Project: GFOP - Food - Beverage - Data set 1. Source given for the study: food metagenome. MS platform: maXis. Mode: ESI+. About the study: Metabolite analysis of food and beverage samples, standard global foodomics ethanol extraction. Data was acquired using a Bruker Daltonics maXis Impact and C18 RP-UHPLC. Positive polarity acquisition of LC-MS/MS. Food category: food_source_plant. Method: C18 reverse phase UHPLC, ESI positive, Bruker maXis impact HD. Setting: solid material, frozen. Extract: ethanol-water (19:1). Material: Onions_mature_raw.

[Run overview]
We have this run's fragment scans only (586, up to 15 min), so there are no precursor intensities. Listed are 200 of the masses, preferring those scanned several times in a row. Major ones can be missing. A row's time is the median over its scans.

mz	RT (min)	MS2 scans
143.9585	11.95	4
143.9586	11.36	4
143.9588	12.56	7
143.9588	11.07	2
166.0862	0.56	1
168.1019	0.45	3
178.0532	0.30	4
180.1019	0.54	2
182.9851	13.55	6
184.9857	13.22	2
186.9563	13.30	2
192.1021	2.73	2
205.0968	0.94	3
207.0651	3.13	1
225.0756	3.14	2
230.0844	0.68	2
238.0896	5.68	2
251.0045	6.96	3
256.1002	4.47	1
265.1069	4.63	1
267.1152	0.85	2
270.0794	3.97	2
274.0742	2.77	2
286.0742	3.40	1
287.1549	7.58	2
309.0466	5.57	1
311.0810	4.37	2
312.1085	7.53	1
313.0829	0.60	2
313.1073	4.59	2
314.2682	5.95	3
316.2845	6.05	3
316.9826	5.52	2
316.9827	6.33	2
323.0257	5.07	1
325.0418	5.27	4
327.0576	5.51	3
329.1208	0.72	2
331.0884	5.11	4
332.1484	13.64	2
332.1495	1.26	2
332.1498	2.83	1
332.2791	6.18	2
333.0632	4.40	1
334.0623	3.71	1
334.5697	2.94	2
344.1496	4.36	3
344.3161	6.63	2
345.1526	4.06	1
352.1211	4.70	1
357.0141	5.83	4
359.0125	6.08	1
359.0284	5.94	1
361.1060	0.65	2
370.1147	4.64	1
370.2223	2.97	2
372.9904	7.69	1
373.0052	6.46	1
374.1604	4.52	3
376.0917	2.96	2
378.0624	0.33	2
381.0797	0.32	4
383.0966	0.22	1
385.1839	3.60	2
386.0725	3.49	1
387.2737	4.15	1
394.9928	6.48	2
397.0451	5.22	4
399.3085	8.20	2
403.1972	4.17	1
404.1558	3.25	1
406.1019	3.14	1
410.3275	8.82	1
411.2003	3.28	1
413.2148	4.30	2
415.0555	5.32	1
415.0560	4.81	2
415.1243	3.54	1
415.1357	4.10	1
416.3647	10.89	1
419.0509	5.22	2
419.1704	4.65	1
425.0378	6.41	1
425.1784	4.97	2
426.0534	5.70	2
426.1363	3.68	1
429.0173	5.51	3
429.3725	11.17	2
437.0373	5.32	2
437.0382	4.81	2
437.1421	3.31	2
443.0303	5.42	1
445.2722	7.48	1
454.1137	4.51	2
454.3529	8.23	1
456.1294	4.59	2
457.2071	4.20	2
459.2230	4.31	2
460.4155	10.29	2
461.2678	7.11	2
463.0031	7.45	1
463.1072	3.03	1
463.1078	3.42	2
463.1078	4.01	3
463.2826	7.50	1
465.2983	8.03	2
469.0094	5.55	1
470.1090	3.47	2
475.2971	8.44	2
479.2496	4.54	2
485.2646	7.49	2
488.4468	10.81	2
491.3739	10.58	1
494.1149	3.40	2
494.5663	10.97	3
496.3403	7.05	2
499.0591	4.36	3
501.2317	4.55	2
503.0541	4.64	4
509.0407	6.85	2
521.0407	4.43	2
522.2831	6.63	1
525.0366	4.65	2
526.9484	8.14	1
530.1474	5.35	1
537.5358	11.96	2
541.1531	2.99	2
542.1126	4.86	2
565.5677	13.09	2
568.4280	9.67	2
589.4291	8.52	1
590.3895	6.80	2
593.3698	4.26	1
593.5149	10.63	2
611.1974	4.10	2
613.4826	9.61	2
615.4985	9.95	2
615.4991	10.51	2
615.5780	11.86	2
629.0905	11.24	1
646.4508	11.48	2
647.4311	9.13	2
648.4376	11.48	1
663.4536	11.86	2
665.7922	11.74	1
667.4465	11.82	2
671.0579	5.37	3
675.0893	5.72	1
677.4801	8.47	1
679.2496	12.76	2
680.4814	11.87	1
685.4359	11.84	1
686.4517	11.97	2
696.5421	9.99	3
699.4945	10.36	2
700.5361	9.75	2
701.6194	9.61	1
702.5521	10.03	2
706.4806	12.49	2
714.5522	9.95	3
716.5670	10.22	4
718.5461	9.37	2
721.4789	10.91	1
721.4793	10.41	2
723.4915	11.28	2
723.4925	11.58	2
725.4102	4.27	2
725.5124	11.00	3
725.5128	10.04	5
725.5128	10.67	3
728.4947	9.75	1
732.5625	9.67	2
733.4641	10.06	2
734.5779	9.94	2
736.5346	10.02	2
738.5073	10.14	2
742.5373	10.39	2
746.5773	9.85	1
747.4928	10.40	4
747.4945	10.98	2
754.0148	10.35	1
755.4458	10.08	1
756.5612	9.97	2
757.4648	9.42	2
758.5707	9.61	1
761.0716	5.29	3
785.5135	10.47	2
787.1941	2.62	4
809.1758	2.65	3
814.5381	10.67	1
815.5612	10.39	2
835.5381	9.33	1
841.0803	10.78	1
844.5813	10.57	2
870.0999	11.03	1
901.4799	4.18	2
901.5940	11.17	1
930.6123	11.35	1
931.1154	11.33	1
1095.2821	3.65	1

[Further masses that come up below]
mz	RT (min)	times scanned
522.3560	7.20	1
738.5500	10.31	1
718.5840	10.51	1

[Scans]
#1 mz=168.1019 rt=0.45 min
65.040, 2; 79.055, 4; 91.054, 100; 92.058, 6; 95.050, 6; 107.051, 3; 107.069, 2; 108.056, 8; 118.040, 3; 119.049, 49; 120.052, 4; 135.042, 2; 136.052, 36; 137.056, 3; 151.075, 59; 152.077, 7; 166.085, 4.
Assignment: Putatively 3-methoxytyramine (C9H13NO2, [M+H]+): Oc1ccc(CCN)cc1OC. (Phenols).
Fragment ions:
  151.075 C9H11O2+ loss of NH3
  136.052 C8H8O2+•
  119.049 C8H7O+
  95.050 C6H7O+ loss of C3H7NO
  91.054 C7H7+ benzyl/tropylium

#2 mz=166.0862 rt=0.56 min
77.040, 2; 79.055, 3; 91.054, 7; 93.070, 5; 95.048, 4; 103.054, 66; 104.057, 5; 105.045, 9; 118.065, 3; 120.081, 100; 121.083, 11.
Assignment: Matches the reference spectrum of Phenylalanine. Formula C9H11NO2, ion [M+H]+, structure OC(=O)C(N)Cc1ccccc1. Compound class: Organic acids and derivatives > Carboxylic acids and derivatives.
Fragment ions:
  120.081 C8H10N+ phenylalanine immonium
  118.065 C8H8N+ loss of CH4O2
  103.054 C8H7+ loss of CH5NO2
  95.048 C6H7O+ loss of C3H5NO
  93.070 C7H9+ (piece *Cc1ccccc1)
  91.054 C7H7+ benzyl/tropylium
  79.055 C6H7+ (piece *c1ccccc1)

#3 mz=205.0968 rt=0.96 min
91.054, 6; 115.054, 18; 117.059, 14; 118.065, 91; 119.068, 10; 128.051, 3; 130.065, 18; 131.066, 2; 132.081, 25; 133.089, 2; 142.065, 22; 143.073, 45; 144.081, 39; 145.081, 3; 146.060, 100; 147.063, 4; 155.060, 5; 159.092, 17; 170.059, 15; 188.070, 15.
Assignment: [M+H]+ of Tryptophan (C11H12N2O2); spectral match. NC(Cc1c[nH]c2ccccc12)C(=O)O. Belongs to Organoheterocyclic compounds > Indoles and derivatives.
Fragment ions:
  188.070 C11H10NO2+ loss of NH3
  159.092 C10H11N2+ tryptophan immonium
  146.060 C9H8NO+ loss of C2H5NO
  144.081 C10H10N+ loss of CH3NO2
  143.073 C10H9N+•
  142.065 C10H8N+ loss of CH5NO2
  132.081 C9H10N+ (piece *Cc1c[nH]c2ccccc12)
  130.065 C9H8N+ indolylmethyl (quinolinium)
  118.065 C8H8N+ (piece *c1c[nH]c2ccccc12)
  115.054 C9H7+ loss of C2H6N2O2
  91.054 C7H7+ loss of C4H6N2O2

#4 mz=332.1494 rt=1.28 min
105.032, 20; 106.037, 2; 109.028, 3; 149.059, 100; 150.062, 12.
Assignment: Likely Diethylene glycol dibenzoate, O=C(OCCOCCOC(=O)c1ccccc1)c1ccccc1 or a close isomer (C18H18O5, [M+NH4]+). Class: Benzene and substituted derivatives.
Fragment ions:
  149.059 C9H9O2+ loss of C9H13NO3
Structure candidates for C18H18O5 [M+NH4]+, most likely first:
  Diethylene glycol dibenzoate, O=C(OCCOCCOC(=O)c1ccccc1)c1ccccc1 0.49
  other 0.51

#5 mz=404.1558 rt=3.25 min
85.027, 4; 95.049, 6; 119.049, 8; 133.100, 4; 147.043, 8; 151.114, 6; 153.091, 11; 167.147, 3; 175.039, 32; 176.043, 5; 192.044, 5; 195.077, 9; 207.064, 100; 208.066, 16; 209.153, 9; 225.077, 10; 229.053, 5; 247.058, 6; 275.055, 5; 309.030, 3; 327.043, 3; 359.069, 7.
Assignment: Sinapoylhexoside, COc1cc(C=CC(=O)OC2OC(CO)C(O)C(O)C2O)cc(OC)c1O or a close isomer (C17H22O10, [M+NH4]+).
Fragment ions:
  275.055 C14H11O6+
  209.153 C13H21O2+ loss of C4H5NO8
  207.064 C11H11O4+ loss of C6H15NO6
  175.039 C10H7O3+
  153.091 C9H13O2+
  119.049 C8H7O+
  95.049 C6H7O+
Structure candidates for C17H22O10 [M+NH4]+, most likely first:
  Sinapoylhexoside, COc1cc(C=CC(=O)OC2OC(CO)C(O)C(O)C2O)cc(OC)c1O 0.35
  Sinapic acid O-glucoside, COc1cc(C=CC(=O)O)cc(OC)c1OC1OC(CO)C(O)C(O)C1O 0.13
  other 0.52

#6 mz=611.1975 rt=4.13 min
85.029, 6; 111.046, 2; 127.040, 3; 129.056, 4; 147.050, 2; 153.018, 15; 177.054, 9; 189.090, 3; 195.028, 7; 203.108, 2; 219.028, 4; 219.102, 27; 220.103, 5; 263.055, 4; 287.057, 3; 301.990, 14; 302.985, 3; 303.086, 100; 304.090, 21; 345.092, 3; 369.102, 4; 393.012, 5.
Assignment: C28H34O15, [M+H]+: Neohesperidin or an isomer (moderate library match). COc1ccc(C2CC(=O)c3c(O)cc(OC4OC(CO)C(O)C(O)C4OC4OC(C)C(O)C(O)C4O)cc3O2)cc1O Could also be Hesperidin (COc1ccc(C2CC(=O)c3c(O)cc(OC4OC(COC5OC(C)C(O)C(O)C5O)C(O)C(O)C4O)cc3O2)cc1O). Compound class: Flavonoids.
Fragment ions:
  303.086 C16H15O6+
  263.055 C13H11O6+
  195.028 C9H7O5+
  177.054 C10H9O3+
  153.018 C7H5O4+
  85.029 C4H5O2+

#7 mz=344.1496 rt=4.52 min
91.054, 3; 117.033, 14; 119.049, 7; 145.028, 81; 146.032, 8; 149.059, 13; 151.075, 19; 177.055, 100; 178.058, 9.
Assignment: C19H21NO5, seen as [M+H]+. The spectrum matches n-feruloyl-3-methoxytyramine, COc1cc(C=CC(O)=NCCc2ccc(O)c(OC)c2)ccc1O (MSI level 2). Compound class: Phenylpropanoids and polyketides / Cinnamic acids and derivatives.
Fragment ions:
  177.055 C10H9O3+ loss of C9H13NO2
  151.075 C9H11O2+ loss of C10H11NO3
  149.059 C9H9O2+ loss of C10H13NO3
  145.028 C9H5O2+ loss of C10H17NO3
  119.049 C8H7O+
  117.033 C8H5O+

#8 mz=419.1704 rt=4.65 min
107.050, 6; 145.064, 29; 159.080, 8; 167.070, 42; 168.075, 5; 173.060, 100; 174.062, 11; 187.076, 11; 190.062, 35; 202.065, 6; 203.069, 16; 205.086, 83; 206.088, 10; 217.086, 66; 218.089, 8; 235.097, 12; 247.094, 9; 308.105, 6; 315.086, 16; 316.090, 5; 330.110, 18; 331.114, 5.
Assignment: C22H26O8, [M+H]+: syringaresinol or an isomer (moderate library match). COc1cc(C2OCC3C(c4cc(OC)c(O)c(OC)c4)OCC23)cc(OC)c1O. Belongs to Furanoid lignans.
Fragment ions:
  330.110 C18H18O6+•
  315.086 C17H15O6+ loss of C5H12O2
  235.097 C13H15O4+ loss of C9H12O4
  217.086 C13H13O3+
  205.086 C12H13O3+
  190.062 C11H10O3+•
  187.076 C12H11O2+
  173.060 C11H9O2+
  167.070 C9H11O3+
  159.080 C11H11O+
  145.064 C10H9O+

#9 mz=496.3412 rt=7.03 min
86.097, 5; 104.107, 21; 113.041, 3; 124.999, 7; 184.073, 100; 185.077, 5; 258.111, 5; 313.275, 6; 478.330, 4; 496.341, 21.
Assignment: Lipid: LPC 16:0 (C24H50NO7P, [M+H]+).
Fragment ions:
  496.341 precursor
  478.330 C24H49NO6P+ loss of H2O
  258.111 C8H21NO6P+
  184.073 C5H15NO4P+
  124.999 C2H6O4P+
  104.107 C5H14NO+
  86.097 C5H12N+

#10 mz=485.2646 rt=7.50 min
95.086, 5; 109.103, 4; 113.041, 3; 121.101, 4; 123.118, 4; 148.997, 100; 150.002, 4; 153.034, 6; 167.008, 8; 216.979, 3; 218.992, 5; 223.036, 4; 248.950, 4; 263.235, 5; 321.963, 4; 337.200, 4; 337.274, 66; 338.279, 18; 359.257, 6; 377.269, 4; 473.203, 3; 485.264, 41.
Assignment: [M+Na]+ of C23H43O7P; a weak lead is CCCCCC=CCC=CCCCCCCCC(=O)OCC(O)COP(=O)(O)OCC or something close to it. Class: Glycerophospholipids.
Fragment ions:
  485.264 precursor
  359.257 C21H36NaO3+ loss of C2H7O4P
  337.274 C21H37O3+ loss of C2H6NaO4P
  263.235 C16H32NaO+
  167.008 C2H9NaO5P+
  148.997 C2H7NaO4P+
  95.086 C7H11+
Structure candidates for C23H43O7P [M+Na]+, most likely first:
  CCCCCC=CCC=CCCCCCCCC(=O)OCC(O)COP(=O)(O)OCC 0.35
  CCCCCC=CCC=CCCCCCCCC(=O)OCC(O)COP(=O)(OC)OC (in silico) 0.07
  other 0.58

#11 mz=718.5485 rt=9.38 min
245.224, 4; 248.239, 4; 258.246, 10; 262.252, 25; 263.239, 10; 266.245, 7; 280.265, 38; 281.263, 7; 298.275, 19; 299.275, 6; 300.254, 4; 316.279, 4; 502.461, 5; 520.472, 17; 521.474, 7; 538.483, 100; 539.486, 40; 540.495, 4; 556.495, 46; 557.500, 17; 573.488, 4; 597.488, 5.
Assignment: A weak lead: HexCer 33:1;O4, C39H75NO10, [M+H]+.
Fragment ions:
  556.495 C33H66NO5+ loss of C6H10O5
  538.483 C33H64NO4+ loss of C6H12O6
  520.472 C33H62NO3+ loss of C6H14O7
  300.254 C17H34NO3+
  298.275 C18H36NO2+
  262.252 C18H32N+

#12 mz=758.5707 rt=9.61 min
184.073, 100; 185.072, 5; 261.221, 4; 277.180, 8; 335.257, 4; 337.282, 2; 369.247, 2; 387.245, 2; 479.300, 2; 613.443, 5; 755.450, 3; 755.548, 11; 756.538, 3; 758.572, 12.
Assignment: Level 3: PC 34:2 | C42H80NO8P | [M+H]+.
Fragment ions:
  758.572 precursor
  277.180 C17H25O3+
  184.073 C5H15NO4P+

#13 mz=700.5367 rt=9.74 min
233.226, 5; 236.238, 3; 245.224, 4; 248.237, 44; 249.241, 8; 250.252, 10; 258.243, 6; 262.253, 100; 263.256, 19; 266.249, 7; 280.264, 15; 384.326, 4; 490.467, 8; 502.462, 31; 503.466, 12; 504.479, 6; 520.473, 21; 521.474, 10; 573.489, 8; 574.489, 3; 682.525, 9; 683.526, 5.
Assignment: [M+H]+ of HexCer 33:2;O3, C39H73NO9.
Fragment ions:
  682.525 C39H72NO8+ loss of H2O
  573.489 C37H65O4+
  520.473 C33H62NO3+ loss of C6H12O6
  504.479 C33H62NO2+ loss of C6H12O7
  502.462 C33H60NO2+ loss of C6H14O7
  384.326 C26H42NO+
  280.264 C18H34NO+
  266.249 C17H32NO+
  262.253 C18H32N+
  258.243 C15H32NO2+
  250.252 C17H32N+
  248.237 C17H30N+
  233.226 C17H29+

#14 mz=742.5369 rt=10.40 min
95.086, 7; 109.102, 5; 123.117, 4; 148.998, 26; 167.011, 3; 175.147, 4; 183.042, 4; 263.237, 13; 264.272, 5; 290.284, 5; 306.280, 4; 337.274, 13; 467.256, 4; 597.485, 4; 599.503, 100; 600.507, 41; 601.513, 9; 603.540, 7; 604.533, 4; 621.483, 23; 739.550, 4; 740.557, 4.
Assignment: [M+NH4]+ of C41H73O8P; a weak lead is CCCCCC=CCC=CCCCCCCCC(=O)OCC(COP(=O)(O)OCC)OC(=O)CCCCCCCC=CCC=CCCCCC or something close to it.
Fragment ions:
  621.483 C34H70O7P+ loss of C7H7NO
  599.503 C39H67O4+
  597.485 C32H70O7P+ loss of C9H7NO
  337.274 C21H37O3+
  290.284 C20H36N+
  263.237 C18H31O+
  183.042 C5H12O5P+
  95.086 C7H11+

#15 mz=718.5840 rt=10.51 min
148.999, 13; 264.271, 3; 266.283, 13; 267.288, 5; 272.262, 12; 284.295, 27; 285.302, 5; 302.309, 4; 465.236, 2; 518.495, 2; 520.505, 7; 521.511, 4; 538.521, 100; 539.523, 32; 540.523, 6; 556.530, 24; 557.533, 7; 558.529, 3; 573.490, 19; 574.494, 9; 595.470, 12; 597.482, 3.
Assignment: Likely the lipid HexCer 34:0;O3 (C40H79NO9, [M+H]+).
Fragment ions:
  573.490 C37H65O4+
  556.530 C34H70NO4+ loss of C6H10O5
  538.521 C34H68NO3+ loss of C6H12O6
  284.295 C18H38NO+

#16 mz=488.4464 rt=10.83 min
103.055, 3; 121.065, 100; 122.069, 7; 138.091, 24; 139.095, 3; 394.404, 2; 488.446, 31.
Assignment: [M+H]+ of N-Tetracosanoyltyramine (C32H57NO2); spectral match. CCCCCCCCCCCCCCCCCCCCCCCC(=O)NCCc1ccc(O)cc1 Chain, branch and double-bond positions are not determined. Compound class: Phenols.
Fragment ions:
  488.446 precursor
  394.404 C26H52NO+ loss of C6H6O
  138.091 C8H12NO+
  121.065 C8H9O+
  103.055 C8H7+

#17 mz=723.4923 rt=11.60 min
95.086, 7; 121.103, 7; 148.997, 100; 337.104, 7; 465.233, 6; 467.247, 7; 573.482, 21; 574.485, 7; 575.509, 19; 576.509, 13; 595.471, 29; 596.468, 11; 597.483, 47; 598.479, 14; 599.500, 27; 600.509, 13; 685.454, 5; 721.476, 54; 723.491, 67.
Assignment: [M+Na]+ of C39H73O8P; a weak lead is CCCCCC=CCC=CCCCCCCCC(=O)OCC(COP(=O)(O)OCC)OC(=O)CCCCCCCCCCCCCCC or something close to it. Class: Glycerophospholipids.
Fragment ions:
  723.491 precursor
  599.500 C37H68NaO4+ loss of C2H5O4P
  148.997 C2H7NaO4P+
  95.086 C7H11+

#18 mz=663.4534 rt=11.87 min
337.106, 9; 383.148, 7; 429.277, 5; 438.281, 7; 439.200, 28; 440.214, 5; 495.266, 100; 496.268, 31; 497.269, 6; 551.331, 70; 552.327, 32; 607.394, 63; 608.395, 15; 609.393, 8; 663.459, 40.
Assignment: Putatively Tris(2,4-di-tert-butylphenyl)phosphate (C42H63O4P, [M+H]+): CC(C)(C)c1cc(C(C)(C)C)ccc1OP(=O)(Oc1ccc(C(C)(C)C)cc1C(C)(C)C)Oc1ccc(C(C)(C)C)cc1C(C)(C)C. Belongs to Organic acids and derivatives / Organic phosphoric acids and derivatives.
Fragment ions:
  663.459 precursor
  495.266 C30H40O4P+ loss of C12H24

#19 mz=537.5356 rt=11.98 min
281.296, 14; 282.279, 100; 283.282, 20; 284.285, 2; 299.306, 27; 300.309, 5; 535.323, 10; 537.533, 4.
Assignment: [M+H]+ of C34H68N2O2; a weak lead is N-[2-(hexadecanoylamino)ethyl]hexadecanamide, CCCCCCCCCCCCCCCC(=O)NCCNC(=O)CCCCCCCCCCCCCCC or something close to it. Class: Fatty Acyls.
Fragment ions:
  537.533 precursor
  299.306 C18H39N2O+
  282.279 C18H36NO+
  281.296 C18H37N2+

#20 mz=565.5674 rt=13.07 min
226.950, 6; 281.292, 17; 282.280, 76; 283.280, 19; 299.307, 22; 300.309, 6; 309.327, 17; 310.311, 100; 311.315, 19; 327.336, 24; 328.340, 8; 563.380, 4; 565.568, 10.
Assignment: Likely N-[2-(hexadecanoylamino)ethyl]octadecanamide, CCCCCCCCCCCCCCCCCC(=O)NCCNC(=O)CCCCCCCCCCCCCCC or a close isomer (C36H72N2O2, [M+H]+). Class: Fatty Acyls.
Fragment ions:
  565.568 precursor
  327.336 C20H43N2O+
  310.311 C20H40NO+
  309.327 C20H41N2+
  282.280 C18H36NO+

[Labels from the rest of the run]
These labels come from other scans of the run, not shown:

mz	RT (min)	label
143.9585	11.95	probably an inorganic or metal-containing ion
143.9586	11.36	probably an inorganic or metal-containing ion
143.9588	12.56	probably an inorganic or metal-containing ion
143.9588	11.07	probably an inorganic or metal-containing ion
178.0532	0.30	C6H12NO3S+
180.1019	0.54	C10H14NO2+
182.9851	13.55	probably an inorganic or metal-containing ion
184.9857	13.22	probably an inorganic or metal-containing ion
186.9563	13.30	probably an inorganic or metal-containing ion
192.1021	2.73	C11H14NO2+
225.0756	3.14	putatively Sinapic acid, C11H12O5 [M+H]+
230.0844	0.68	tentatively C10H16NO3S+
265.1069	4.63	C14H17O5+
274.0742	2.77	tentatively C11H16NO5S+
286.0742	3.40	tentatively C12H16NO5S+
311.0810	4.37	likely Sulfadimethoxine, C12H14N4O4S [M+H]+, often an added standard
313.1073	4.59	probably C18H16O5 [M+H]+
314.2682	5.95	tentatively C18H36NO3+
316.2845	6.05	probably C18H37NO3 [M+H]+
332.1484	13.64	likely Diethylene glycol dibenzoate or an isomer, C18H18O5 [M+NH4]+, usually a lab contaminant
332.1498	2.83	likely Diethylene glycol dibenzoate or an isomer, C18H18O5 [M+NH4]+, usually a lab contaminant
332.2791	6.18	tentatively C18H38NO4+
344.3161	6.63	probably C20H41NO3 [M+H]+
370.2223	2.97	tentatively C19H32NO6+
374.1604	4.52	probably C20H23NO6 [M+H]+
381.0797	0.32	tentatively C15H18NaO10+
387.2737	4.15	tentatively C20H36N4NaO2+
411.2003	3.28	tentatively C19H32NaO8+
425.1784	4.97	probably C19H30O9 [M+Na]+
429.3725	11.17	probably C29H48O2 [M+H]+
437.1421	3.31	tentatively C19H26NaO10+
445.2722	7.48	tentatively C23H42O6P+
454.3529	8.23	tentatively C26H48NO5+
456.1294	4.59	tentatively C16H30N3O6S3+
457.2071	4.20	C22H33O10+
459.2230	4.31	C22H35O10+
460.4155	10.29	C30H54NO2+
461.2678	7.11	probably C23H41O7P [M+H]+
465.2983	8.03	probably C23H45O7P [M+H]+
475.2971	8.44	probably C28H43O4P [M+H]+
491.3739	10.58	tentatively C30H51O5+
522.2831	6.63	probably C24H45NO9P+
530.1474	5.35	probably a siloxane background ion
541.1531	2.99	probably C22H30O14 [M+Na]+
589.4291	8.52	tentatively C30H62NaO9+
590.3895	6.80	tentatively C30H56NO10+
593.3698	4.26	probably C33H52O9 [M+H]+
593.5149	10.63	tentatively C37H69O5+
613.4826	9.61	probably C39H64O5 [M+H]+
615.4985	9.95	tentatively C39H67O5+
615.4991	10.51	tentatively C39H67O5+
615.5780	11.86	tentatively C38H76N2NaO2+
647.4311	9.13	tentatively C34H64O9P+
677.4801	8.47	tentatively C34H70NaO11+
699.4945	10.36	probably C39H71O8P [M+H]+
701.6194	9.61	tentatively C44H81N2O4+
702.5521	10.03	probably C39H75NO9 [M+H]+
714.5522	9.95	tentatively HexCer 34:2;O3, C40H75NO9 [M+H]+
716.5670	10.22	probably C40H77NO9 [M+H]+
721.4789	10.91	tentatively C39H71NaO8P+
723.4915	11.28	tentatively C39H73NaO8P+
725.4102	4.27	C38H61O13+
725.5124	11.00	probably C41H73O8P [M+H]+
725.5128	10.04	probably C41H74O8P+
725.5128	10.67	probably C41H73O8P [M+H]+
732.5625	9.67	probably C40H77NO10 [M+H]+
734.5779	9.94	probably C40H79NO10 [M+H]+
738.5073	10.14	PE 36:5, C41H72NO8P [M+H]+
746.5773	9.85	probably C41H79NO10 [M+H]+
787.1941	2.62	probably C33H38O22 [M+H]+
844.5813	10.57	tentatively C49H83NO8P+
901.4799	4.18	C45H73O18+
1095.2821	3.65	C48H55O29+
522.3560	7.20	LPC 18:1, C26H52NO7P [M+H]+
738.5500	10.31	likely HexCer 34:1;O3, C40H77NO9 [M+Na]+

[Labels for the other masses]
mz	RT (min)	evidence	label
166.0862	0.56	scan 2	putatively Phenylalanine, C9H11NO2 [M+H]+
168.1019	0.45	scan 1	putatively 3-methoxytyramine, C9H13NO2 [M+H]+
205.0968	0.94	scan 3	putatively Tryptophan, C11H12N2O2 [M+H]+
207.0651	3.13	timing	probably [M+H-H2O]+ of the molecule that gives 225.0756 (putatively Sinapic acid)
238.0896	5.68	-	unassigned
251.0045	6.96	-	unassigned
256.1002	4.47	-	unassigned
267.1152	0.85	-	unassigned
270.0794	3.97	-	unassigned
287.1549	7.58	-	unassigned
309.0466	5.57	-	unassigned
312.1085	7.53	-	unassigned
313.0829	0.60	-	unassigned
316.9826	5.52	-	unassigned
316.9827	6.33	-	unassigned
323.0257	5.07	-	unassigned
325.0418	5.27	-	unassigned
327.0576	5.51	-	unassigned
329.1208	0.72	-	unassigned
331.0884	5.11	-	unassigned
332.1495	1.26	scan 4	likely Diethylene glycol dibenzoate or an isomer, C18H18O5 [M+NH4]+, usually a lab contaminant
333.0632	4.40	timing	probably [M+Na]+ of the molecule that gives 311.0810 (likely Sulfadimethoxine), often an added standard
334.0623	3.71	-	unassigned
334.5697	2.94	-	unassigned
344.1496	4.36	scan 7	putatively n-feruloyl-3-methoxytyramine, C19H21NO5 [M+H]+
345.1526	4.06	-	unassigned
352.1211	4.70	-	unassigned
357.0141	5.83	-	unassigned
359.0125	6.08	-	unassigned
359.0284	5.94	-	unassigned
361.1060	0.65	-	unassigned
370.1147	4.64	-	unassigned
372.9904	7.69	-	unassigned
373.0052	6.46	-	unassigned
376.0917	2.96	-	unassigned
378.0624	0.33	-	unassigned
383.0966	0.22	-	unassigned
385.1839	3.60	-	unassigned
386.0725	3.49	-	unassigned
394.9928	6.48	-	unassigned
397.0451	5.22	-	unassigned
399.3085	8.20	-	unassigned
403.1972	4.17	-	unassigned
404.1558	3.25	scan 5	Sinapoylhexoside or an isomer, C17H22O10 [M+NH4]+
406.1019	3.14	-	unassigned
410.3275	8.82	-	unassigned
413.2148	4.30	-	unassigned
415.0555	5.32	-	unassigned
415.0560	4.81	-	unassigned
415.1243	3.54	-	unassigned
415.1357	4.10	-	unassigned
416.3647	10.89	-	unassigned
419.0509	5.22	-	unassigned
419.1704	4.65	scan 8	tentatively syringaresinol or an isomer, C22H26O8 [M+H]+
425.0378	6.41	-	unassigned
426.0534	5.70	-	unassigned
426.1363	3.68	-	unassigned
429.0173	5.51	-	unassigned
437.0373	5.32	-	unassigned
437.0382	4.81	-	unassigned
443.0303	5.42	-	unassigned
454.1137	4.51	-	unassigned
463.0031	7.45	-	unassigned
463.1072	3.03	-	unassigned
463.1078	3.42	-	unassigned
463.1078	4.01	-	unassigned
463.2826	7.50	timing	probably [M+H]+ of the molecule that gives 485.2646 (tentatively CCCCCC=CCC=CCCCCCCCC(=O)OCC(O)COP(=O)(O)OCC or an isomer)
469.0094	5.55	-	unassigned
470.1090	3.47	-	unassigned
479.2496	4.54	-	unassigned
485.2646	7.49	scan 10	tentatively CCCCCC=CCC=CCCCCCCCC(=O)OCC(O)COP(=O)(O)OCC or an isomer, C23H43O7P [M+Na]+
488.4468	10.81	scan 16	putatively N-Tetracosanoyltyramine or an isomer, C32H57NO2 [M+H]+
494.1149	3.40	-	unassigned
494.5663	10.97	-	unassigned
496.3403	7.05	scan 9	LPC 16:0, C24H50NO7P [M+H]+
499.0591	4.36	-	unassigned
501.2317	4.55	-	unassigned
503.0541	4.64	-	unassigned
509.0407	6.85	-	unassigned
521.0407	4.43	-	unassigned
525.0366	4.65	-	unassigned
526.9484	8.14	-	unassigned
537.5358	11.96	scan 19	tentatively N-[2-(hexadecanoylamino)ethyl]hexadecanamide or an isomer, C34H68N2O2 [M+H]+, usually a lab contaminant
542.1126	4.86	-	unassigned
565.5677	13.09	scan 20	likely N-[2-(hexadecanoylamino)ethyl]octadecanamide or an isomer, C36H72N2O2 [M+H]+, usually a lab contaminant
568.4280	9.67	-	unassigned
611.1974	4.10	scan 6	tentatively Neohesperidin or an isomer, C28H34O15 [M+H]+
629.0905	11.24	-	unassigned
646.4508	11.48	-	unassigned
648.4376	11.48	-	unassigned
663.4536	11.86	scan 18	putatively Tris(2,4-di-tert-butylphenyl)phosphate, C42H63O4P [M+H]+, usually a lab contaminant
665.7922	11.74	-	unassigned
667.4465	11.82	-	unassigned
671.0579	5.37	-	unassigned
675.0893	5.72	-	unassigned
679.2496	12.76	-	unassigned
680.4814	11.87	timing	probably [M+NH4]+ of the molecule that gives 663.4536 (putatively Tris(2,4-di-tert-butylphenyl)phosphate), usually a lab contaminant
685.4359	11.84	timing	probably [M+Na]+ of the molecule that gives 663.4536 (putatively Tris(2,4-di-tert-butylphenyl)phosphate), usually a lab contaminant
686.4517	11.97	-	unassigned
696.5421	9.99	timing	probably [M+H-H2O]+ of the molecule that gives 714.5522 (tentatively HexCer 34:2;O3)
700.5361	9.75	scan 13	HexCer 33:2;O3, C39H73NO9 [M+H]+
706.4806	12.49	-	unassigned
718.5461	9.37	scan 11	tentatively HexCer 33:1;O4, C39H75NO10 [M+H]+
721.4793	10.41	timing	probably [M+Na]+ of the molecule that gives 699.4945 (C39H71O8P)
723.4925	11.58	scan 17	tentatively CCCCCC=CCC=CCCCCCCCC(=O)OCC(COP(=O)(O)OCC)OC(=O)CCCCCCCCCCCCCCC or an isomer, C39H73O8P [M+Na]+
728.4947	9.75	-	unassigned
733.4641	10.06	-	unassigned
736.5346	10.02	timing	probably [M+Na]+ of the molecule that gives 714.5522 (tentatively HexCer 34:2;O3)
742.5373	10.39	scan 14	tentatively CCCCCC=CCC=CCCCCCCCC(=O)OCC(COP(=O)(O)OCC)OC(=O)CCCCCCCC=CCC=CCCCCC or an isomer, C41H73O8P [M+NH4]+
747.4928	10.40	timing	probably [M+Na]+ of the molecule that gives 742.5373 (C41H73O8P)
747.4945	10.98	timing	probably [M+Na]+ of the molecule that gives 725.5124 (C41H73O8P)
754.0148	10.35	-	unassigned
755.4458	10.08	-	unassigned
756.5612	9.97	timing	probably [M+Na]+ of the molecule that gives 734.5779 (C40H79NO10)
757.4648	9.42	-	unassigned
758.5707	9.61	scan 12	PC 34:2, C42H80NO8P [M+H]+
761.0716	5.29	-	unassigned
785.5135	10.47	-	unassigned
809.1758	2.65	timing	probably [M+Na]+ of the molecule that gives 787.1941 (C33H38O22)
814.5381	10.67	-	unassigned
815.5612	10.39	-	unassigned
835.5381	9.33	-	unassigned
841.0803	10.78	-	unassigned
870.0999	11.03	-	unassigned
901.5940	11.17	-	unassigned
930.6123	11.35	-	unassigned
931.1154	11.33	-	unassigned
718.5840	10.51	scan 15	likely HexCer 34:0;O3, C40H79NO9 [M+H]+

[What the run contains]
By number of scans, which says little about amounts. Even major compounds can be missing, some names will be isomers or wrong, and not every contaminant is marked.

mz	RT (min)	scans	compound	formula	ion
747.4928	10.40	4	tentatively CCCCCC=CCC=CCCCCCCCC(=O)OCC(COP(=O)(O)OCC)OC(=O)CCCCCCCC=CCC=CCCCCC or an isomer	C41H73O8P	probably [M+Na]+
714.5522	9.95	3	tentatively HexCer 34:2;O3	C40H75NO9	[M+H]+
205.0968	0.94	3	putatively Tryptophan	C11H12N2O2	[M+H]+
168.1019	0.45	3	putatively 3-methoxytyramine	C9H13NO2	[M+H]+
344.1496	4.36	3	putatively n-feruloyl-3-methoxytyramine	C19H21NO5	[M+H]+
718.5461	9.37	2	tentatively HexCer 33:1;O4	C39H75NO10	[M+H]+
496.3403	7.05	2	LPC 16:0	C24H50NO7P	[M+H]+
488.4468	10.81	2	putatively N-Tetracosanoyltyramine or an isomer	C32H57NO2	[M+H]+
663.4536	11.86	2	putatively Tris(2,4-di-tert-butylphenyl)phosphate, usually a lab contaminant	C42H63O4P	[M+H]+
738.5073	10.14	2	PE 36:5	C41H72NO8P	[M+H]+
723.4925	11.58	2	tentatively CCCCCC=CCC=CCCCCCCCC(=O)OCC(COP(=O)(O)OCC)OC(=O)CCCCCCCCCCCCCCC or an isomer	C39H73O8P	[M+Na]+
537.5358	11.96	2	tentatively N-[2-(hexadecanoylamino)ethyl]hexadecanamide or an isomer, usually a lab contaminant	C34H68N2O2	[M+H]+
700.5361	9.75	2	HexCer 33:2;O3	C39H73NO9	[M+H]+
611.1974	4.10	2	tentatively Neohesperidin or an isomer	C28H34O15	[M+H]+
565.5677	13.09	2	likely N-[2-(hexadecanoylamino)ethyl]octadecanamide or an isomer, usually a lab contaminant	C36H72N2O2	[M+H]+
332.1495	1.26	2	likely Diethylene glycol dibenzoate or an isomer, usually a lab contaminant	C18H18O5	[M+NH4]+
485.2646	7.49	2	tentatively CCCCCC=CCC=CCCCCCCCC(=O)OCC(O)COP(=O)(O)OCC or an isomer	C23H43O7P	[M+Na]+
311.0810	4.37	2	likely Sulfadimethoxine, often an added standard	C12H14N4O4S	[M+H]+
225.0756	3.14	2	putatively Sinapic acid	C11H12O5	[M+H]+
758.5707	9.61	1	PC 34:2	C42H80NO8P	[M+H]+
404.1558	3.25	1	Sinapoylhexoside or an isomer	C17H22O10	[M+NH4]+
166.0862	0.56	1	putatively Phenylalanine	C9H11NO2	[M+H]+
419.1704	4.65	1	tentatively syringaresinol or an isomer	C22H26O8	[M+H]+
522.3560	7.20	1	LPC 18:1	C26H52NO7P	[M+H]+
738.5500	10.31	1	likely HexCer 34:1;O3	C40H77NO9	[M+Na]+
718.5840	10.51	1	likely HexCer 34:0;O3	C40H79NO9	[M+H]+